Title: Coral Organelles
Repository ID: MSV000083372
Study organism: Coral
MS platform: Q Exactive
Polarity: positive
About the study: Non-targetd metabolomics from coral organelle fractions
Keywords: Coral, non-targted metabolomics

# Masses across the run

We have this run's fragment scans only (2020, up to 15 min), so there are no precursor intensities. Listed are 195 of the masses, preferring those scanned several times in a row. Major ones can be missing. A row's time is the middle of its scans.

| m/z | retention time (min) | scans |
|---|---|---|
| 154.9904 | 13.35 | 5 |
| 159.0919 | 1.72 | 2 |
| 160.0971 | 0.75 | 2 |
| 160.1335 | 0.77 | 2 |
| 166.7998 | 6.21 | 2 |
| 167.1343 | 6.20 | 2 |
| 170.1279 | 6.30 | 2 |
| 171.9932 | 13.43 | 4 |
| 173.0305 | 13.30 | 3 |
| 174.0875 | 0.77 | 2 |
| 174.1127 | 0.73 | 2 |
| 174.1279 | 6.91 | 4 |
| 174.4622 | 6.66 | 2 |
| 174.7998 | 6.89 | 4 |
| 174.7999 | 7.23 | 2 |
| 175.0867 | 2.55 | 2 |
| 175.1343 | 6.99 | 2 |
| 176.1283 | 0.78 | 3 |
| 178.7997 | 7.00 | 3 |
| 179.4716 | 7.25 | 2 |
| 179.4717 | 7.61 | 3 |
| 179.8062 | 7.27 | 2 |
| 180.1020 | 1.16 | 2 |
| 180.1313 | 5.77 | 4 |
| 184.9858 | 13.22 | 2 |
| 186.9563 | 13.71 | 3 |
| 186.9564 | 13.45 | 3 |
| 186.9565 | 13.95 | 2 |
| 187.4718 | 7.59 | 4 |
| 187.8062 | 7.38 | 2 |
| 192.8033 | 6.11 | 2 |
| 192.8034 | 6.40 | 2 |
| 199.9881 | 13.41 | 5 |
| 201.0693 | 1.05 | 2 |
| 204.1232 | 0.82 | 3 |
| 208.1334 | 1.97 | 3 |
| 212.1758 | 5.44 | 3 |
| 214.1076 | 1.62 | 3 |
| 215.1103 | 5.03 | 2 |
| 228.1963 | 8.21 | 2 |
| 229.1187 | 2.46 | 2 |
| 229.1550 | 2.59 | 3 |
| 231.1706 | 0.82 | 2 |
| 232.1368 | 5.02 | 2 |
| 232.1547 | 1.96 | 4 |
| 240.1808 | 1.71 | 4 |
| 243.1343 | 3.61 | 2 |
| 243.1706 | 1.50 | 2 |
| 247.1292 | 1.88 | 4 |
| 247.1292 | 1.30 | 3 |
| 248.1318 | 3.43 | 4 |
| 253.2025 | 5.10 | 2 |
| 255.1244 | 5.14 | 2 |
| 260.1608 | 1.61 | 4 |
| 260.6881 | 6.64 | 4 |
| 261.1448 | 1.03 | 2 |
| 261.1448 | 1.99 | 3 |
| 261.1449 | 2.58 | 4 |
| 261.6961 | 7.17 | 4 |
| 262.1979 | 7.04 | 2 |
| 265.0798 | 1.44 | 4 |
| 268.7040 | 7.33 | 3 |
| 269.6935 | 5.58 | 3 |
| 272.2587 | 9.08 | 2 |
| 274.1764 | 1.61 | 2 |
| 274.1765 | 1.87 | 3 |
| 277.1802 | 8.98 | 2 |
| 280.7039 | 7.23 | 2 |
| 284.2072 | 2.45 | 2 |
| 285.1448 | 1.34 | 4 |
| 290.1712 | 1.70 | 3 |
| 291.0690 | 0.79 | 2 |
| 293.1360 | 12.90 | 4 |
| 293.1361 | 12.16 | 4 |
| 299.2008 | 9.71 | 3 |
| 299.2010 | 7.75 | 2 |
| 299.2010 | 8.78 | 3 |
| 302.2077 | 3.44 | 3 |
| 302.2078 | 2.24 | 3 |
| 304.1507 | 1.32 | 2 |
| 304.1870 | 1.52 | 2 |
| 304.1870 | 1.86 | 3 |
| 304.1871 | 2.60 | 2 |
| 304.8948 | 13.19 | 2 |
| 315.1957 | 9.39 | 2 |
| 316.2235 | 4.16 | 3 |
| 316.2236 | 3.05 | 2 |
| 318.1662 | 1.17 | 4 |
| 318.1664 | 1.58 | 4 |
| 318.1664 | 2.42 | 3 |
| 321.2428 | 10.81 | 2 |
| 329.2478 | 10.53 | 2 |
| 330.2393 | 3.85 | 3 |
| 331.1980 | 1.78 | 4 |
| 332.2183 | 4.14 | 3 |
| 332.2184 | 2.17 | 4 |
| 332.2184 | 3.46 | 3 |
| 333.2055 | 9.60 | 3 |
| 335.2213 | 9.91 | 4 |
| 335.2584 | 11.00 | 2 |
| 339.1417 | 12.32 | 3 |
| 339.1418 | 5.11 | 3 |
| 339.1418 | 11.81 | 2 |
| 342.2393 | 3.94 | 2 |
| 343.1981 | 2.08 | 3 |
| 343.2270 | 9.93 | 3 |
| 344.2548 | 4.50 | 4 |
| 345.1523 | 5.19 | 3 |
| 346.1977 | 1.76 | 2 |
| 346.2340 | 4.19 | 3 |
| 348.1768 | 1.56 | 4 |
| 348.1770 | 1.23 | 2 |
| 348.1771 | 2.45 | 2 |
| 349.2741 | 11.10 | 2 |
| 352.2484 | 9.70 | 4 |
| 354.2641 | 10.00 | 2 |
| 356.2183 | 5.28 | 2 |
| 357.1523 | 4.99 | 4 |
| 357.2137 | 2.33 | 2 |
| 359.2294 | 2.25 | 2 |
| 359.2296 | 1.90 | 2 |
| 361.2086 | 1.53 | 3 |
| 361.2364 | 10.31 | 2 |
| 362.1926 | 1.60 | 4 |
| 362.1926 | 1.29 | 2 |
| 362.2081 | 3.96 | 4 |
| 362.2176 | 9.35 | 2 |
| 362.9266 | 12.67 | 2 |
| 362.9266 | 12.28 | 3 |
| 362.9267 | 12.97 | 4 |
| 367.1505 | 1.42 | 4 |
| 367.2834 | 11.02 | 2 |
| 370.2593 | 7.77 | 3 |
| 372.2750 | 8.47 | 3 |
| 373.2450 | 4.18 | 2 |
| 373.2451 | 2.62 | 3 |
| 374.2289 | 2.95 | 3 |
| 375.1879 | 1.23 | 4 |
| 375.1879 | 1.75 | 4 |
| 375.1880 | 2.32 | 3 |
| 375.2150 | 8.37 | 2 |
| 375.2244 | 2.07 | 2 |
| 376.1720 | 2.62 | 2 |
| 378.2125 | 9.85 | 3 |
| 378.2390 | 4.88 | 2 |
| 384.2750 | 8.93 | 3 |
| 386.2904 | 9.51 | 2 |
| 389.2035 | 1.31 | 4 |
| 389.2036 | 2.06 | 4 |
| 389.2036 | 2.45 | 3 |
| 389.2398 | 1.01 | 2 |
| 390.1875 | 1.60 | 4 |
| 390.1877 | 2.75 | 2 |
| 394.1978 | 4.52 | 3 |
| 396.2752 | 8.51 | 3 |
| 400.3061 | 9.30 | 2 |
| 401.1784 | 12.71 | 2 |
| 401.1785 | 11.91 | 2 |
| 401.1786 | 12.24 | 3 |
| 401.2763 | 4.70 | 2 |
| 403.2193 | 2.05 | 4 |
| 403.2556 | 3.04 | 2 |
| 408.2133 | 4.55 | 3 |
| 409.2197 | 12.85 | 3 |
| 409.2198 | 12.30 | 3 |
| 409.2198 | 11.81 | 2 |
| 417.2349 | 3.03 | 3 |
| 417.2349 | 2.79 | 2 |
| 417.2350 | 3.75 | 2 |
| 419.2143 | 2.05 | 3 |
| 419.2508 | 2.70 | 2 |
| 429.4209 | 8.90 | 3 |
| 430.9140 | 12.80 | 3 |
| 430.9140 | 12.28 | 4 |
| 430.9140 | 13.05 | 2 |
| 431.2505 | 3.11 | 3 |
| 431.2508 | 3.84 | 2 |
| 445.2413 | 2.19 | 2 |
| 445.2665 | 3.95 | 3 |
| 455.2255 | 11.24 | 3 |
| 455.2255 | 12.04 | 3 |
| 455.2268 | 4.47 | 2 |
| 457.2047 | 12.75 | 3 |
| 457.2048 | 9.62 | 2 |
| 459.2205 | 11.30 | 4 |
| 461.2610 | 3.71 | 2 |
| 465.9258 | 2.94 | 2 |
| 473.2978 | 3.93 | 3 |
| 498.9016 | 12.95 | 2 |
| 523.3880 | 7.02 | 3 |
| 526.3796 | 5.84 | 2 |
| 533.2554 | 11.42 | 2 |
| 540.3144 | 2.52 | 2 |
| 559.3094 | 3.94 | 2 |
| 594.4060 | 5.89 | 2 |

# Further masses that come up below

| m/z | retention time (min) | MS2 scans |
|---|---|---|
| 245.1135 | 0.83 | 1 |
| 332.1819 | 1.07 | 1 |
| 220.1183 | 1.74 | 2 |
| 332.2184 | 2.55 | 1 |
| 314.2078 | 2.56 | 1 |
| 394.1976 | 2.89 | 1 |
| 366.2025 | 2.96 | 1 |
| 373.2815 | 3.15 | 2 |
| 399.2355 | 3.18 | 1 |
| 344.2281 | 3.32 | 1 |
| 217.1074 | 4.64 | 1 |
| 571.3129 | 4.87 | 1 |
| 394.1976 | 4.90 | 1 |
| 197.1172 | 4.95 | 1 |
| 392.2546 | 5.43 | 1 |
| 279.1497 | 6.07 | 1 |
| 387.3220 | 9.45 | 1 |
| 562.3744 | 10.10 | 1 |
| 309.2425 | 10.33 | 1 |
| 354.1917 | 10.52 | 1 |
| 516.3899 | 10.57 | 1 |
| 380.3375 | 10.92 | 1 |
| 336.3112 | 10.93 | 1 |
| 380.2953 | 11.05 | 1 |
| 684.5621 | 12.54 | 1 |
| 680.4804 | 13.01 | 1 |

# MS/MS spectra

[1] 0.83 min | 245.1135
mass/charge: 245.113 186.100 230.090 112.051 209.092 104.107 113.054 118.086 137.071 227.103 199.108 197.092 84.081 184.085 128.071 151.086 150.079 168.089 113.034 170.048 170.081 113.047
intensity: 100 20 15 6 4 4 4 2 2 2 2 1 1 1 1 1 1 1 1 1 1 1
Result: [M+H]+ of C10H16N2O5, probably Palythine, COC1=C(NCC(=O)O)CC(O)(CO)CC1=N. (p = 0.77). Class: Carboxylic acids and derivatives.
Candidates for C10H16N2O5 [M+H]+, with the chance of each: Palythine, COC1=C(NCC(=O)O)CC(O)(CO)CC1=N, p=77% | other, p=23%
Peaks: 84.081: C5H10N+ | 104.107: C5H14NO+ | 118.086: C5H12NO2+ | 128.071: C6H10NO2+ | 137.071: C7H9N2O+ | 151.086: C8H11N2O+ (loss of C2H6O4) | 197.092: C9H13N2O3+ (loss of CH4O2) | 199.108: C9H15N2O3+ (loss of CH2O2) | 209.092: C10H13N2O3+ (loss of 2 H2O) | 227.103: C10H15N2O4+ (loss of H2O) | 230.090: C9H14N2O5+• | 245.113: C10H17N2O5+ (precursor)

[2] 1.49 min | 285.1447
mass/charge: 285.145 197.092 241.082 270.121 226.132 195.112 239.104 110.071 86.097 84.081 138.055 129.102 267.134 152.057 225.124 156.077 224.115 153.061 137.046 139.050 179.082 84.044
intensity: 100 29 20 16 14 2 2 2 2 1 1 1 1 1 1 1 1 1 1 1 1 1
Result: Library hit: Palythene; C13H20N2O5; [M+H]+; CC=CNC1=C(OC)C(=NCC(=O)O)CC(O)(CO)C1. Ambiguous: CCC=NC1=C(OC)C(=NCC(=O)O)CC(O)(CO)C1 fits too. Compound class: Organic acids and derivatives / Carboxylic acids and derivatives.
Peaks: 138.055: C7H8NO2+ | 179.082: C9H11N2O2+ | 195.112: C10H15N2O2+ (loss of C3H6O3) | 197.092: C9H13N2O3+ (loss of C4H8O2) | 226.132: C11H18N2O3+• | 239.104: C11H15N2O4+ (loss of C2H6O) | 241.082: C10H13N2O5+ (loss of C3H8) | 267.134: C13H19N2O4+ (loss of H2O) | 270.121: C12H18N2O5+• | 285.145: C13H21N2O5+ (precursor)

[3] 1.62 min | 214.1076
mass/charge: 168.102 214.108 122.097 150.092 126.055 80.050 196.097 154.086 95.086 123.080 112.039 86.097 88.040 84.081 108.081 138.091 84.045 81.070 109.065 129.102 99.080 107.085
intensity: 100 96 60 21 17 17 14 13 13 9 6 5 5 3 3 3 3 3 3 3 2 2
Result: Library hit: kainic acid; C10H15NO4; [M+H]+; C=C(C)C1CNC(C(=O)O)C1CC(=O)O. Belongs to Organic acids and derivatives / Carboxylic acids and derivatives.
Peaks: 80.050: C5H6N+ | 81.070: C6H9+ | 84.045: C4H6NO+ | 88.040: C3H6NO2+ | 95.086: C7H11+ | 99.080: C6H11O+ | 107.085: C8H11+ | 108.081: C7H10N+ | 109.065: C7H9O+ | 112.039: C5H6NO2+ | 122.097: C8H12N+ (loss of C2H4O4) | 123.080: C8H11O+ (loss of C2H5NO3) | 126.055: C6H8NO2+ (loss of C4H8O2) | 150.092: C9H12NO+ (loss of CH2O2 + H2O) | 154.086: C8H12NO2+ (*C1C(C(=C)C)CNC1C(=O)O) | 168.102: C9H14NO2+ (loss of CH2O2) | 196.097: C10H14NO3+ (loss of H2O) | 214.108: C10H16NO4+ (precursor)

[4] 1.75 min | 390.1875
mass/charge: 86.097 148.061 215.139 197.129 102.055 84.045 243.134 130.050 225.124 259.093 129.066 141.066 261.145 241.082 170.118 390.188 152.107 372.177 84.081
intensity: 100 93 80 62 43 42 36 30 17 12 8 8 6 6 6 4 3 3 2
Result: Tentatively Glu-Leu-Glu, CC(C)CC(NC(=O)C(N)CCC(=O)O)C(=O)NC(CCC(=O)O)C(=O)O or a related isomer (C16H27N3O8, [M+H]+). (p = 0.63). Class: Polypeptides.
Peaks: 84.045: C4H6NO+ | 86.097: C5H12N+ | 102.055: C4H8NO2+ | 129.066: C5H9N2O2+ | 130.050: C5H8NO3+ | 141.066: C6H9N2O2+ | 148.061: C5H10NO4+ | 170.118: C9H16NO2+ | 197.129: C10H17N2O2+ | 215.139: C10H19N2O3+ | 225.124: C11H17N2O3+ | 241.082: C10H13N2O5+ | 243.134: C11H19N2O4+ | 259.093: C10H15N2O6+ | 261.145: C11H21N2O5+ | 390.188: C16H28N3O8+ (precursor)

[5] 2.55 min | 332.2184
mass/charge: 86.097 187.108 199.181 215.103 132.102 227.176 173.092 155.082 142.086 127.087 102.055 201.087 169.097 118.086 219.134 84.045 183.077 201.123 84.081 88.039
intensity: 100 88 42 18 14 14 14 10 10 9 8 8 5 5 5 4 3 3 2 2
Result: Tentatively Leu-Ile-Ser, CCC(C)C(NC(=O)C(N)CC(C)C)C(=O)NC(CO)C(=O)O or a related isomer (C15H29N3O5, [M+H]+). (p = 0.51).
Peaks: 86.097: C5H12N+ | 102.055: C4H8NO2+ | 118.086: C5H12NO2+ | 127.087: C6H11N2O+ | 132.102: C6H14NO2+ | 142.086: C7H12NO2+ | 155.082: C7H11N2O2+ | 169.097: C8H13N2O2+ | 173.092: C7H13N2O3+ | 187.108: C8H15N2O3+ | 199.181: C11H23N2O+ | 201.087: C8H13N2O4+ | 215.103: C9H15N2O4+ | 219.134: C9H19N2O4+ | 227.176: C12H23N2O2+

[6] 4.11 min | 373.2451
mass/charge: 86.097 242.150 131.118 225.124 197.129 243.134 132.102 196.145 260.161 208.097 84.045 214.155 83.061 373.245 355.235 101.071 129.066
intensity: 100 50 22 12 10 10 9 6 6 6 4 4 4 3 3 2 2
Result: Tentatively Gln-Leu-Ile, CCC(C)C(NC(=O)C(CC(C)C)NC(=O)C(N)CCC(N)=O)C(=O)O or a related isomer (C17H32N4O5, [M+H]+). (p = 0.51). Class: Carboxylic acids and derivatives.
Peaks: 84.045: C4H6NO+ | 86.097: C5H12N+ | 131.118: C6H15N2O+ | 132.102: C6H14NO2+ | 196.145: C10H18N3O+ | 197.129: C10H17N2O2+ | 225.124: C11H17N2O3+ | 242.150: C11H20N3O3+ | 243.134: C11H19N2O4+ | 260.161: C11H22N3O4+ | 373.245: C17H33N4O5+ (precursor)

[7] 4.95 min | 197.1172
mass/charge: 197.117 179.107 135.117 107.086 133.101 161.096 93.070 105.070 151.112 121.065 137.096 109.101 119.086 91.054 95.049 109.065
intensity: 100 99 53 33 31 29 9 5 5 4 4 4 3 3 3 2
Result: Loliolide, C11H16O3, [M+H]+, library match (level 2). SMILES CC1(C)CC(O)CC2(C)OC(=O)C=C12. Class: Organoheterocyclic compounds > Benzofurans.
Peaks: 91.054: C7H7+ | 93.070: C7H9+ | 95.049: C6H7O+ | 105.070: C8H9+ (loss of C3H8O3) | 107.086: C8H11+ (loss of C3H6O3) | 109.065: C7H9O+ (loss of C4H8O2) | 109.101: C8H13+ (loss of C3H4O3) | 119.086: C9H11+ (loss of C2H6O3) | 121.065: C8H9O+ (loss of C3H8O2) | 133.101: C10H13+ (loss of CH2O2 + H2O) | 135.117: C10H15+ (loss of CH2O3) | 137.096: C9H13O+ (loss of C2H4O2) | 151.112: C10H15O+ (loss of CH2O2) | 161.096: C11H13O+ (loss of 2 H2O) | 179.107: C11H15O2+ (loss of H2O) | 197.117: C11H17O3+ (precursor)

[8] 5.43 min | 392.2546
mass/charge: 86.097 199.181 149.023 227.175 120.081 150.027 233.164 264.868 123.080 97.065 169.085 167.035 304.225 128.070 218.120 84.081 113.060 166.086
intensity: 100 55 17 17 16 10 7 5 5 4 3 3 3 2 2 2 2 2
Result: Tentatively Leu-Leu-Phe, CC(C)CC(N)C(=O)NC(CC(C)C)C(=O)NC(Cc1ccccc1)C(=O)O or a related isomer (C21H33N3O4, [M+H]+). (p = 0.52). Class: Polypeptides.
Candidates for C21H33N3O4 [M+H]+, with the chance of each: Leu-Leu-Phe, CC(C)CC(N)C(=O)NC(CC(C)C)C(=O)NC(Cc1ccccc1)C(=O)O, p=21% | Ile-Leu-Phe, CCC(C)C(N)C(=O)NC(CC(C)C)C(=O)NC(Cc1ccccc1)C(=O)O, p=5% | Leu-Ile-Phe, CCC(C)C(NC(=O)C(N)CC(C)C)C(=O)NC(Cc1ccccc1)C(=O)O, p=5% | Ile-Ile-Phe, CCC(C)C(N)C(=O)NC(C(=O)NC(Cc1ccccc1)C(=O)O)C(C)CC, p=4% | other, p=65%
Peaks: 86.097: C5H12N+ | 120.081: C8H10N+ | 123.080: C8H11O+ | 149.023: C8H5O3+ | 199.181: C11H23N2O+ | 227.175: C12H23N2O2+ | 233.164: C14H21N2O+

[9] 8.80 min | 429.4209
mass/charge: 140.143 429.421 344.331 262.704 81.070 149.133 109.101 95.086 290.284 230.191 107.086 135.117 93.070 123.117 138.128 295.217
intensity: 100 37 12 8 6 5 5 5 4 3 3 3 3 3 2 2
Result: Tentatively CC(C)=CCNCCCCN(CC=C(C)C)CC1C(C)=CCC2C(C)(C)CCCC12C or a related isomer (C29H52N2, [M+H]+). (p = 0.51).
Candidates for C29H52N2 [M+H]+, with the chance of each: CC(C)=CCNCCCCN(CC=C(C)C)CC1C(C)=CCC2C(C)(C)CCCC12C, p=35% | other, p=65%
Peaks: 81.070: C6H9+ | 95.086: C7H11+ | 109.101: C8H13+ | 140.143: C9H18N+ | 149.133: C11H17+ | 344.331: C24H42N+ (loss of C5H11N) | 429.421: C29H53N2+ (precursor)

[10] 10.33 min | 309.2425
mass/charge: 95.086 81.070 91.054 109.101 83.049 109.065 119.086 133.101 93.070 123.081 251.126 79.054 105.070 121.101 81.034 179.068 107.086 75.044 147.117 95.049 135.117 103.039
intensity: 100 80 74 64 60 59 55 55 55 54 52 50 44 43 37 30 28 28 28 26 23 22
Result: Tentatively the lipid MG 16:2 (C19H34O4, [M+H-H2O]+). (p = 0.55).
Peaks: 75.044: C3H7O2+ | 79.054: C6H7+ | 81.034: C5H5O+ | 81.070: C6H9+ | 83.049: C5H7O+ | 91.054: C7H7+ | 93.070: C7H9+ | 95.049: C6H7O+ | 95.086: C7H11+ | 103.039: C4H7O3+ | 105.070: C8H9+ | 107.086: C8H11+ | 109.065: C7H9O+ | 109.101: C8H13+ | 119.086: C9H11+ | 121.101: C9H13+ | 123.081: C8H11O+ | 133.101: C10H13+ | 135.117: C10H15+ | 147.117: C11H15+

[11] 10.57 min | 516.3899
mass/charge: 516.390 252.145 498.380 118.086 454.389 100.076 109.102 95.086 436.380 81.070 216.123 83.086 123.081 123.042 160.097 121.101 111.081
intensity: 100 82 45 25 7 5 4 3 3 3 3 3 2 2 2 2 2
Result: Tentatively LDGCC 18:1, CCCCCCCCC=CCCCCCCCC(=O)OCC(O)COC(OCC[N+](C)(C)C)C(=O)[O-] or a related isomer (C28H53NO7, [M+H]+). (p = 0.69).
Candidates for C28H53NO7 [M+H]+, with the chance of each: LDGCC 18:1, CCCCCCCCC=CCCCCCCCC(=O)OCC(O)COC(OCC[N+](C)(C)C)C(=O)[O-], p=28% | other, p=72%
Peaks: 95.086: C7H11+ | 100.076: C5H10NO+ | 109.102: C8H13+ | 118.086: C5H12NO2+ | 252.145: C10H22NO6+ | 436.380: C27H50NO3+ (loss of CH4O4) | 454.389: C27H52NO4+ (loss of CH2O3) | 498.380: C28H52NO6+ (loss of H2O) | 516.390: C28H54NO7+ (precursor)

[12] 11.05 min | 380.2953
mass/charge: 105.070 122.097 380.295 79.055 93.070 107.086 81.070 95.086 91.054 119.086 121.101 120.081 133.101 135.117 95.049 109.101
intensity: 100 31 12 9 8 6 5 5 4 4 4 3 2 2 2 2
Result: FA 18:4 amide of phenethylamine, C26H37NO, [M+H]+ (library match). Compound class: N-acyl amide.
Peaks: 79.055: C6H7+ | 81.070: C6H9+ | 91.054: C7H7+ | 93.070: C7H9+ | 95.049: C6H7O+ | 95.086: C7H11+ | 105.070: C8H9+ | 107.086: C8H11+ | 109.101: C8H13+ | 119.086: C9H11+ | 120.081: C8H10N+ | 121.101: C9H13+ | 122.097: C8H12N+ | 133.101: C10H13+ | 135.117: C10H15+ | 380.295: C26H38NO+ (precursor)

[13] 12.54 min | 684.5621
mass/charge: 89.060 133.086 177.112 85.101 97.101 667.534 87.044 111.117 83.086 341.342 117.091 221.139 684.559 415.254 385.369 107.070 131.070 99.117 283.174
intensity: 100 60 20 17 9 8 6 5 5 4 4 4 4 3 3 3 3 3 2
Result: Tentatively CCCCCCCCCCCCCCCCCCOCCOCCOCCOCCOCCOCCOCCOCCOCCO or a related isomer (C36H74O10, [M+NH4]+). (p = 0.53). Class: Organooxygen compounds.
Peaks: 83.086: C6H11+ | 85.101: C6H13+ | 87.044: C4H7O2+ | 97.101: C7H13+ | 111.117: C8H15+ | 117.091: C6H13O2+ | 341.342: C22H45O2+ | 667.534: C36H75O10+ (loss of NH3) | 684.559: C36H78NO10+ (precursor)

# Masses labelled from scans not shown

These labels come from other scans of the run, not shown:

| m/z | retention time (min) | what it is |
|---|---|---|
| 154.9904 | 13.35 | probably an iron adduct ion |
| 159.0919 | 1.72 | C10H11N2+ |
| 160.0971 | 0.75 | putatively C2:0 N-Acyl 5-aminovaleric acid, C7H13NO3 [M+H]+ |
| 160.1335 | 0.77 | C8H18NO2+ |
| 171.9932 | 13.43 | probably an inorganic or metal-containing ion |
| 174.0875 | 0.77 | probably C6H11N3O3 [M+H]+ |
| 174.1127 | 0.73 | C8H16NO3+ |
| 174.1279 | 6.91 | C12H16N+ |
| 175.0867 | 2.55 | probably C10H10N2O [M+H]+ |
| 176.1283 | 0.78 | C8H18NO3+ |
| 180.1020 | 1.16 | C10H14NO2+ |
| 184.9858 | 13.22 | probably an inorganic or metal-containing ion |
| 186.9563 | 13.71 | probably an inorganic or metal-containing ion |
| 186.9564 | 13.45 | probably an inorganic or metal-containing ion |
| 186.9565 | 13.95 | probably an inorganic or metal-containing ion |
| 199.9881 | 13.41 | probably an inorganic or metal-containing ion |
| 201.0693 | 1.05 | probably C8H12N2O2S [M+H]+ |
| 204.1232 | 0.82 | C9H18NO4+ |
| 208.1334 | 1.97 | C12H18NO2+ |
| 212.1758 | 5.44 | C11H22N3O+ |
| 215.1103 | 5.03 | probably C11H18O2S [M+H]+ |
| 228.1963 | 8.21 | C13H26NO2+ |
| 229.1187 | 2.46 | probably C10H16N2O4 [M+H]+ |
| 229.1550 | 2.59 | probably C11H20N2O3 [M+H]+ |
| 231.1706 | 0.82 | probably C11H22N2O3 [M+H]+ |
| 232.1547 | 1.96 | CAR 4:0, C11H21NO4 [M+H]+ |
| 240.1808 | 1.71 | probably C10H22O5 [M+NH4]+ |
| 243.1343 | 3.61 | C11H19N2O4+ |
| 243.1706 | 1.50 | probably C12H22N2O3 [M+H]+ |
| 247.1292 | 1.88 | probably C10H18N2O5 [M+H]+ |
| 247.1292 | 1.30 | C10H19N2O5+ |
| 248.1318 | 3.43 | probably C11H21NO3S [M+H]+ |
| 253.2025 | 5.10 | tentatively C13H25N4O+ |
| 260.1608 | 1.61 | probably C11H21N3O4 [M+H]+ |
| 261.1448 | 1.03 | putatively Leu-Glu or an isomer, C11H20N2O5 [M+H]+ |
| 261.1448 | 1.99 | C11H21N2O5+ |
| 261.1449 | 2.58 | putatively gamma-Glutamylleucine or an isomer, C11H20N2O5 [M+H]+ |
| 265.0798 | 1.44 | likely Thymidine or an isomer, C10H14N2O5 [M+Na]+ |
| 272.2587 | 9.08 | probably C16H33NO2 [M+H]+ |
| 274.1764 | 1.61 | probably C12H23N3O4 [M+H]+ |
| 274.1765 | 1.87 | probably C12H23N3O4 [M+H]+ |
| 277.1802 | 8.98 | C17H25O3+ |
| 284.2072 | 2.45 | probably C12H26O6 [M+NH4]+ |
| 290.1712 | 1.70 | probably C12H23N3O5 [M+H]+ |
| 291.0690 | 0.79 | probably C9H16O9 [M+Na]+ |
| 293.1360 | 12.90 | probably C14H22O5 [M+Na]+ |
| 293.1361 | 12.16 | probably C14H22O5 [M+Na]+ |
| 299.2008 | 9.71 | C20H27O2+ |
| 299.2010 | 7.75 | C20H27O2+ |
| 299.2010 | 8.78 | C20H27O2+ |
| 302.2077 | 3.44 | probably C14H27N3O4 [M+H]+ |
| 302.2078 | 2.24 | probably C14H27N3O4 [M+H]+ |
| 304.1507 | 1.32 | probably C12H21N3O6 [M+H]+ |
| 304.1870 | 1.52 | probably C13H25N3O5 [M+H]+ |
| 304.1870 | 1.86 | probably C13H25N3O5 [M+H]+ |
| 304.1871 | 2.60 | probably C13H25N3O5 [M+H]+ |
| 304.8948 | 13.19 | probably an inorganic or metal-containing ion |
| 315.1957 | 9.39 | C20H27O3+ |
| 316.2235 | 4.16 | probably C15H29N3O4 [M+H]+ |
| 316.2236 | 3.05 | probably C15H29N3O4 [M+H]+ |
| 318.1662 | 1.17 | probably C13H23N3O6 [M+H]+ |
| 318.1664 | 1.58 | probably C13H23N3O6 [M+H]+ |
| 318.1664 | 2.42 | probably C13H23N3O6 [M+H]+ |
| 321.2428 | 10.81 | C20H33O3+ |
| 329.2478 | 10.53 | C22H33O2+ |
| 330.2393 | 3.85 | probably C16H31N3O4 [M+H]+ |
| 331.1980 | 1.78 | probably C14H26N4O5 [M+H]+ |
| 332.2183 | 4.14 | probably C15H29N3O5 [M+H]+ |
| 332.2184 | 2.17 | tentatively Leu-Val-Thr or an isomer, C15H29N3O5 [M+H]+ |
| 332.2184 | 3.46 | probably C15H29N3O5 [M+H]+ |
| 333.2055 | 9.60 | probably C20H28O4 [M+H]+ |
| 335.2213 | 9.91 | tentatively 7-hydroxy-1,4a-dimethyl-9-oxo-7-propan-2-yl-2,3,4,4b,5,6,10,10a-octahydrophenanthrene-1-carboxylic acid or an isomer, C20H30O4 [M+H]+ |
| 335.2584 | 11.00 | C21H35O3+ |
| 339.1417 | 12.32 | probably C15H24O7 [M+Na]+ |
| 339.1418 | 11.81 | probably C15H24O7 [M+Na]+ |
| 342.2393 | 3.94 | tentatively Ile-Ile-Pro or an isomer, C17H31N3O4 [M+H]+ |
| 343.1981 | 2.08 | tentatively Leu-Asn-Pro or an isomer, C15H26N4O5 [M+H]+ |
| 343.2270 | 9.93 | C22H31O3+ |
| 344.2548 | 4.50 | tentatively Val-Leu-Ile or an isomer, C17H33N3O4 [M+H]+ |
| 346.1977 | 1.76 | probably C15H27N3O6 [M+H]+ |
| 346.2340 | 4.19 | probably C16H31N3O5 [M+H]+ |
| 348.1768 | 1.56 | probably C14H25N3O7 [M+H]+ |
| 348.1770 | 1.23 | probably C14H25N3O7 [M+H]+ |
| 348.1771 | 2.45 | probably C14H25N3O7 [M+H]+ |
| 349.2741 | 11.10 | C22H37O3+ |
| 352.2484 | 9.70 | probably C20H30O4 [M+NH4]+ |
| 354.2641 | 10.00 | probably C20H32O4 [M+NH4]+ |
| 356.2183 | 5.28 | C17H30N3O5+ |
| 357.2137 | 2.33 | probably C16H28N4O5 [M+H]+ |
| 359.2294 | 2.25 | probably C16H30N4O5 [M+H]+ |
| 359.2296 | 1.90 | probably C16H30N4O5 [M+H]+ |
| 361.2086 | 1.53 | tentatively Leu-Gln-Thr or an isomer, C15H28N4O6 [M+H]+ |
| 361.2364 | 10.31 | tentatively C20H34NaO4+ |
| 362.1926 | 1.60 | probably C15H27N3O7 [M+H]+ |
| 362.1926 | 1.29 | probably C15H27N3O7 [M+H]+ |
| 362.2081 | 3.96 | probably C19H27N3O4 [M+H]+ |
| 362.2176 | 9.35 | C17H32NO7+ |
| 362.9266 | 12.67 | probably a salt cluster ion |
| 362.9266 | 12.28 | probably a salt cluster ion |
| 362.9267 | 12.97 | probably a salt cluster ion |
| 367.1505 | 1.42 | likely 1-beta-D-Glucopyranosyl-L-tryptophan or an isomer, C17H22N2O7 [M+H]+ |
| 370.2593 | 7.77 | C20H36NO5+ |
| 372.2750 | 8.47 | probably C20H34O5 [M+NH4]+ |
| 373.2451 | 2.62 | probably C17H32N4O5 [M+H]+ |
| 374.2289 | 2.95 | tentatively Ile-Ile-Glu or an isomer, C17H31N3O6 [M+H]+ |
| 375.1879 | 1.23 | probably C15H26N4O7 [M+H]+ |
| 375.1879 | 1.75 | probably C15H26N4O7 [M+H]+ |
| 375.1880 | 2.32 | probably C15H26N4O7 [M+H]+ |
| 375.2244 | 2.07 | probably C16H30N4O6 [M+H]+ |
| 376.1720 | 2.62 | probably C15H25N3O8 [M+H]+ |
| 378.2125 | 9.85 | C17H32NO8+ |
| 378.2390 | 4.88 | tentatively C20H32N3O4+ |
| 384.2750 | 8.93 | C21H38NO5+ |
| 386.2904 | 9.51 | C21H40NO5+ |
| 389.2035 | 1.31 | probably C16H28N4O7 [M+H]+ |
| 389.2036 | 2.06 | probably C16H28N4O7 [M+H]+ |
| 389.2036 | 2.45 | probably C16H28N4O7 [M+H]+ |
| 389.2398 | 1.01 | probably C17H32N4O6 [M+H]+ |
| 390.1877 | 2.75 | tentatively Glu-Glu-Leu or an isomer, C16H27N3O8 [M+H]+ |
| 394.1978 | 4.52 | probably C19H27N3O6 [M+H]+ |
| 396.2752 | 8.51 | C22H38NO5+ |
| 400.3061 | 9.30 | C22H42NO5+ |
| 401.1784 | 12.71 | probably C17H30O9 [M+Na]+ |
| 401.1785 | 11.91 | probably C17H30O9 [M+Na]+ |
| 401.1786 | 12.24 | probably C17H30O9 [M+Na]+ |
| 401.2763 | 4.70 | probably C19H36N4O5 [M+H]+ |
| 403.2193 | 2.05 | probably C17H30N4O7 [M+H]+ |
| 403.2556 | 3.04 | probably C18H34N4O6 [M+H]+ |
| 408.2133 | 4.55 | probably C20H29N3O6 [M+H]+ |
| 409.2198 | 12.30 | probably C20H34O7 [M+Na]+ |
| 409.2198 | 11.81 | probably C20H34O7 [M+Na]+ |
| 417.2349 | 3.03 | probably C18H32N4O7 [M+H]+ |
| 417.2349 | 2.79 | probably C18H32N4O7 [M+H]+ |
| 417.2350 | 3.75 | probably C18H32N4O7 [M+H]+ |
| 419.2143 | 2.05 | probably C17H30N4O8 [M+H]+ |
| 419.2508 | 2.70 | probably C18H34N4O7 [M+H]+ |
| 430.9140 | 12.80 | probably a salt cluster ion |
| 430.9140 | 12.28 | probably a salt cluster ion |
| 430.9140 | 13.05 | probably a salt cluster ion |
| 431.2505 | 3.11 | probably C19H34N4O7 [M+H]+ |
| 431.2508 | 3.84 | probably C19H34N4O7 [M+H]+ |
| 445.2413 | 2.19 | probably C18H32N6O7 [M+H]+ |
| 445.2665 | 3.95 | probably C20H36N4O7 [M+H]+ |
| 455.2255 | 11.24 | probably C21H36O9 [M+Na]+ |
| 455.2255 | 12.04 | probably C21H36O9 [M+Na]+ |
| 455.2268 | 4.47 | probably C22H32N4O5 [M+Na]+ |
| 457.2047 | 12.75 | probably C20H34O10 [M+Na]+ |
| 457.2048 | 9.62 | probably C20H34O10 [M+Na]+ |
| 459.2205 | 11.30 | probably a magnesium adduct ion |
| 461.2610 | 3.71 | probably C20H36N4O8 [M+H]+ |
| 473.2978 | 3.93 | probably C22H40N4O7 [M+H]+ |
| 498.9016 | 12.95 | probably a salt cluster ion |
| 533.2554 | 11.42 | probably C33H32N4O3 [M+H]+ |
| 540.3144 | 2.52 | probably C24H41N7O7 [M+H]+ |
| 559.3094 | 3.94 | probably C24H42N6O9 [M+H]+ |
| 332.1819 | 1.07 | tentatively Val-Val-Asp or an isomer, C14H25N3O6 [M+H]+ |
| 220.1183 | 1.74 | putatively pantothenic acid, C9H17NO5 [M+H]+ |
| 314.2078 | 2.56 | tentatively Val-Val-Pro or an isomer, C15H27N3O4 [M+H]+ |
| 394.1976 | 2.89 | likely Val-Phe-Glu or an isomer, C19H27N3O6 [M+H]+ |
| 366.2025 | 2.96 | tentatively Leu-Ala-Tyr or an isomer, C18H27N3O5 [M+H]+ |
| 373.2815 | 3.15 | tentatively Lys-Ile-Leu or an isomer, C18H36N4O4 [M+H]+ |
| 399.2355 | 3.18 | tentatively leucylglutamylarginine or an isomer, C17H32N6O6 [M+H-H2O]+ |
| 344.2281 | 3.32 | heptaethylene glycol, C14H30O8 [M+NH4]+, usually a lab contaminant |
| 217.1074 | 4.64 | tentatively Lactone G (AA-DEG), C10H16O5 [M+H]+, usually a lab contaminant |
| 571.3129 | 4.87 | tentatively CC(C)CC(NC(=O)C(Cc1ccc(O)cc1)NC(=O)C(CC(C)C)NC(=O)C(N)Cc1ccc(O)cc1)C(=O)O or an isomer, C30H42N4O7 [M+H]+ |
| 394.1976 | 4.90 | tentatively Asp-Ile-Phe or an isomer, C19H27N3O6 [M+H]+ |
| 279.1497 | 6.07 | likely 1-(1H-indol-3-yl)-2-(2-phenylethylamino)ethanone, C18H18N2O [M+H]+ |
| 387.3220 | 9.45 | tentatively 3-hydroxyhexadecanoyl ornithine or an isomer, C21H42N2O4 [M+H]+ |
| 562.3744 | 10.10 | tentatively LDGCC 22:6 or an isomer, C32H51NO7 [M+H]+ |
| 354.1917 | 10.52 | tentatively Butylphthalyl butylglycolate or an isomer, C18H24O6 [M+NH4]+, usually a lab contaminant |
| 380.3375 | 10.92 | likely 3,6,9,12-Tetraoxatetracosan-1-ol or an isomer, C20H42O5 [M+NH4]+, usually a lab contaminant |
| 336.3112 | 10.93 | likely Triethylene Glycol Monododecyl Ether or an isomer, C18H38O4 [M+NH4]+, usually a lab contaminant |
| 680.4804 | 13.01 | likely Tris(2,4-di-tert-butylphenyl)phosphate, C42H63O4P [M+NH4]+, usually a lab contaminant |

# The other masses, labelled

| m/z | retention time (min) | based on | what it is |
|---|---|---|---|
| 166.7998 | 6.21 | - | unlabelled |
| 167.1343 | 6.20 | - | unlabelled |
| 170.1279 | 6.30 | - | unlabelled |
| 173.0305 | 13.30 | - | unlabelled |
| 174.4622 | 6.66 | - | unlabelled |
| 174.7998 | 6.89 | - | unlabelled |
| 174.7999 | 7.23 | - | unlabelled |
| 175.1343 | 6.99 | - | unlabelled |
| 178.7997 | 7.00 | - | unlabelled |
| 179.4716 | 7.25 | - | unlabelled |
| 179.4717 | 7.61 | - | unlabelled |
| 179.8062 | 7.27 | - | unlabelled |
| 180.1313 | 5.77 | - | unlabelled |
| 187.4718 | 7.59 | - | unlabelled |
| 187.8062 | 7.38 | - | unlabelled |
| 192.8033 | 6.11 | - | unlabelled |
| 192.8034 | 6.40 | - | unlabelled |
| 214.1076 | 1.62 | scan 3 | putatively kainic acid, C10H15NO4 [M+H]+ |
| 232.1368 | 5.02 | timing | probably [M+NH4]+ of the molecule that gives 215.1103 (C11H18O2S) |
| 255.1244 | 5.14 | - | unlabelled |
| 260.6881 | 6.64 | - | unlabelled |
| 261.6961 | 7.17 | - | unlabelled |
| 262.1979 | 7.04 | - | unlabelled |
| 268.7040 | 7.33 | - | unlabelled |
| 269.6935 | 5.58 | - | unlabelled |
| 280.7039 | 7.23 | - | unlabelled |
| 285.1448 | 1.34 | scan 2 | putatively Palythene or an isomer, C13H20N2O5 [M+H]+ |
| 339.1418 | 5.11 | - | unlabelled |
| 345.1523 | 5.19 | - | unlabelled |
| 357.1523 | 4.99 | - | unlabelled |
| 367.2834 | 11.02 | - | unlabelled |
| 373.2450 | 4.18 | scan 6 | tentatively Gln-Leu-Ile or an isomer, C17H32N4O5 [M+H]+ |
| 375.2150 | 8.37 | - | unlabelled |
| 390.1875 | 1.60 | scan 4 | tentatively Glu-Leu-Glu or an isomer, C16H27N3O8 [M+H]+ |
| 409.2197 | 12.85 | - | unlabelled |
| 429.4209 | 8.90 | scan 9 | tentatively CC(C)=CCNCCCCN(CC=C(C)C)CC1C(C)=CCC2C(C)(C)CCCC12C or an isomer, C29H52N2 [M+H]+ |
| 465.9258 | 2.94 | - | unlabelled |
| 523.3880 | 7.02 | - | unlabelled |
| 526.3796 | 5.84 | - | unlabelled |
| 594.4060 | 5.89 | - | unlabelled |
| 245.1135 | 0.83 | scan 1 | likely Palythine, C10H16N2O5 [M+H]+ |
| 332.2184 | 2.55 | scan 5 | tentatively Leu-Ile-Ser or an isomer, C15H29N3O5 [M+H]+ |
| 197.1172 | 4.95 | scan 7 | putatively Loliolide, C11H16O3 [M+H]+ |
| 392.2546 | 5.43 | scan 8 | tentatively Leu-Leu-Phe or an isomer, C21H33N3O4 [M+H]+ |
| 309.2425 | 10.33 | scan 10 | tentatively MG 16:2, C19H34O4 [M+H-H2O]+ |
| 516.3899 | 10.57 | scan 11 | tentatively LDGCC 18:1 or an isomer, C28H53NO7 [M+H]+ |
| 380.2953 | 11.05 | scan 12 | putatively FA 18:4 amide of phenethylamine, C26H37NO [M+H]+ |
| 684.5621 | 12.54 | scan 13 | tentatively CCCCCCCCCCCCCCCCCCOCCOCCOCCOCCOCCOCCOCCOCCOCCO or an isomer, C36H74O10 [M+NH4]+, usually a lab contaminant |

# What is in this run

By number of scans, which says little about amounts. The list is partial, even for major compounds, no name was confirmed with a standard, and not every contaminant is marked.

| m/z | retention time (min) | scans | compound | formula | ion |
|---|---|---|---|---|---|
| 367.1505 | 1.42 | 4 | likely 1-beta-D-Glucopyranosyl-L-tryptophan or an isomer | C17H22N2O7 | [M+H]+ |
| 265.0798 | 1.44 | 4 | likely Thymidine or an isomer | C10H14N2O5 | [M+Na]+ |
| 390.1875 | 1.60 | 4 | tentatively Glu-Leu-Glu or an isomer | C16H27N3O8 | [M+H]+ |
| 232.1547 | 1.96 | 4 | CAR 4:0 | C11H21NO4 | [M+H]+ |
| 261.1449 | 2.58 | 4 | putatively gamma-Glutamylleucine or an isomer | C11H20N2O5 | [M+H]+ |
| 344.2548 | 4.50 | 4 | tentatively Val-Leu-Ile or an isomer | C17H33N3O4 | [M+H]+ |
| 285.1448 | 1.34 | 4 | putatively Palythene or an isomer | C13H20N2O5 | [M+H]+ |
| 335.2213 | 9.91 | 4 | tentatively 7-hydroxy-1,4a-dimethyl-9-oxo-7-propan-2-yl-2,3,4,4b,5,6,10,10a-octahydrophenanthrene-1-carboxylic acid or an isomer | C20H30O4 | [M+H]+ |
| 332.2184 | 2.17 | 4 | tentatively Leu-Val-Thr or an isomer | C15H29N3O5 | [M+H]+ |
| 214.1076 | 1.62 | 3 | putatively kainic acid | C10H15NO4 | [M+H]+ |
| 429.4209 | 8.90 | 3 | tentatively CC(C)=CCNCCCCN(CC=C(C)C)CC1C(C)=CCC2C(C)(C)CCCC12C or an isomer | C29H52N2 | [M+H]+ |
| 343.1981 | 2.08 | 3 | tentatively Leu-Asn-Pro or an isomer | C15H26N4O5 | [M+H]+ |
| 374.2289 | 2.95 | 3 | tentatively Ile-Ile-Glu or an isomer | C17H31N3O6 | [M+H]+ |
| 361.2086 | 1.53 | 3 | tentatively Leu-Gln-Thr or an isomer | C15H28N4O6 | [M+H]+ |
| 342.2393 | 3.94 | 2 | tentatively Ile-Ile-Pro or an isomer | C17H31N3O4 | [M+H]+ |
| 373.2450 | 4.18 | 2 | tentatively Gln-Leu-Ile or an isomer | C17H32N4O5 | [M+H]+ |
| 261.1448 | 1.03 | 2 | putatively Leu-Glu or an isomer | C11H20N2O5 | [M+H]+ |
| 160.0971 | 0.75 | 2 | putatively C2:0 N-Acyl 5-aminovaleric acid | C7H13NO3 | [M+H]+ |
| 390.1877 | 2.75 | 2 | tentatively Glu-Glu-Leu or an isomer | C16H27N3O8 | [M+H]+ |
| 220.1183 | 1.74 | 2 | putatively pantothenic acid | C9H17NO5 | [M+H]+ |
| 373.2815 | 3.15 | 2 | tentatively Lys-Ile-Leu or an isomer | C18H36N4O4 | [M+H]+ |
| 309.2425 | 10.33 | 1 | tentatively MG 16:2 | C19H34O4 | [M+H-H2O]+ |
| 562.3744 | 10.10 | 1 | tentatively LDGCC 22:6 or an isomer | C32H51NO7 | [M+H]+ |
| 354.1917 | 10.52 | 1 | tentatively Butylphthalyl butylglycolate or an isomer, usually a lab contaminant | C18H24O6 | [M+NH4]+ |
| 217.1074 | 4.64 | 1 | tentatively Lactone G (AA-DEG), usually a lab contaminant | C10H16O5 | [M+H]+ |
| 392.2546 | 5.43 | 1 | tentatively Leu-Leu-Phe or an isomer | C21H33N3O4 | [M+H]+ |
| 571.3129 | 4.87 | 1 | tentatively CC(C)CC(NC(=O)C(Cc1ccc(O)cc1)NC(=O)C(CC(C)C)NC(=O)C(N)Cc1ccc(O)cc1)C(=O)O or an isomer | C30H42N4O7 | [M+H]+ |
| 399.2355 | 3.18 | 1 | tentatively leucylglutamylarginine or an isomer | C17H32N6O6 | [M+H-H2O]+ |
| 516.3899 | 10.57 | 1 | tentatively LDGCC 18:1 or an isomer | C28H53NO7 | [M+H]+ |
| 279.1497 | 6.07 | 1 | likely 1-(1H-indol-3-yl)-2-(2-phenylethylamino)ethanone | C18H18N2O | [M+H]+ |
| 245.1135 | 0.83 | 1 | likely Palythine | C10H16N2O5 | [M+H]+ |
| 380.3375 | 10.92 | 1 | likely 3,6,9,12-Tetraoxatetracosan-1-ol or an isomer, usually a lab contaminant | C20H42O5 | [M+NH4]+ |
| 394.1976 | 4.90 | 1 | tentatively Asp-Ile-Phe or an isomer | C19H27N3O6 | [M+H]+ |
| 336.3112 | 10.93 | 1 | likely Triethylene Glycol Monododecyl Ether or an isomer, usually a lab contaminant | C18H38O4 | [M+NH4]+ |
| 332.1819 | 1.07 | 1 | tentatively Val-Val-Asp or an isomer | C14H25N3O6 | [M+H]+ |
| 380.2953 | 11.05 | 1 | putatively FA 18:4 amide of phenethylamine | C26H37NO | [M+H]+ |
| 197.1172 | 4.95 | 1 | putatively Loliolide | C11H16O3 | [M+H]+ |
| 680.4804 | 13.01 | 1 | likely Tris(2,4-di-tert-butylphenyl)phosphate, usually a lab contaminant | C42H63O4P | [M+NH4]+ |
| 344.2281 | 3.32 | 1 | heptaethylene glycol, usually a lab contaminant | C14H30O8 | [M+NH4]+ |
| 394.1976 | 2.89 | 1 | likely Val-Phe-Glu or an isomer | C19H27N3O6 | [M+H]+ |
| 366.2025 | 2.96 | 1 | tentatively Leu-Ala-Tyr or an isomer | C18H27N3O5 | [M+H]+ |
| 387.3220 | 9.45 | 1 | tentatively 3-hydroxyhexadecanoyl ornithine or an isomer | C21H42N2O4 | [M+H]+ |
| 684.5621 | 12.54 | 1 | tentatively CCCCCCCCCCCCCCCCCCOCCOCCOCCOCCOCCOCCOCCOCCOCCO or an isomer, usually a lab contaminant | C36H74O10 | [M+NH4]+ |
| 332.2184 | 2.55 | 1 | tentatively Leu-Ile-Ser or an isomer | C15H29N3O5 | [M+H]+ |
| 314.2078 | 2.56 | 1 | tentatively Val-Val-Pro or an isomer | C15H27N3O4 | [M+H]+ |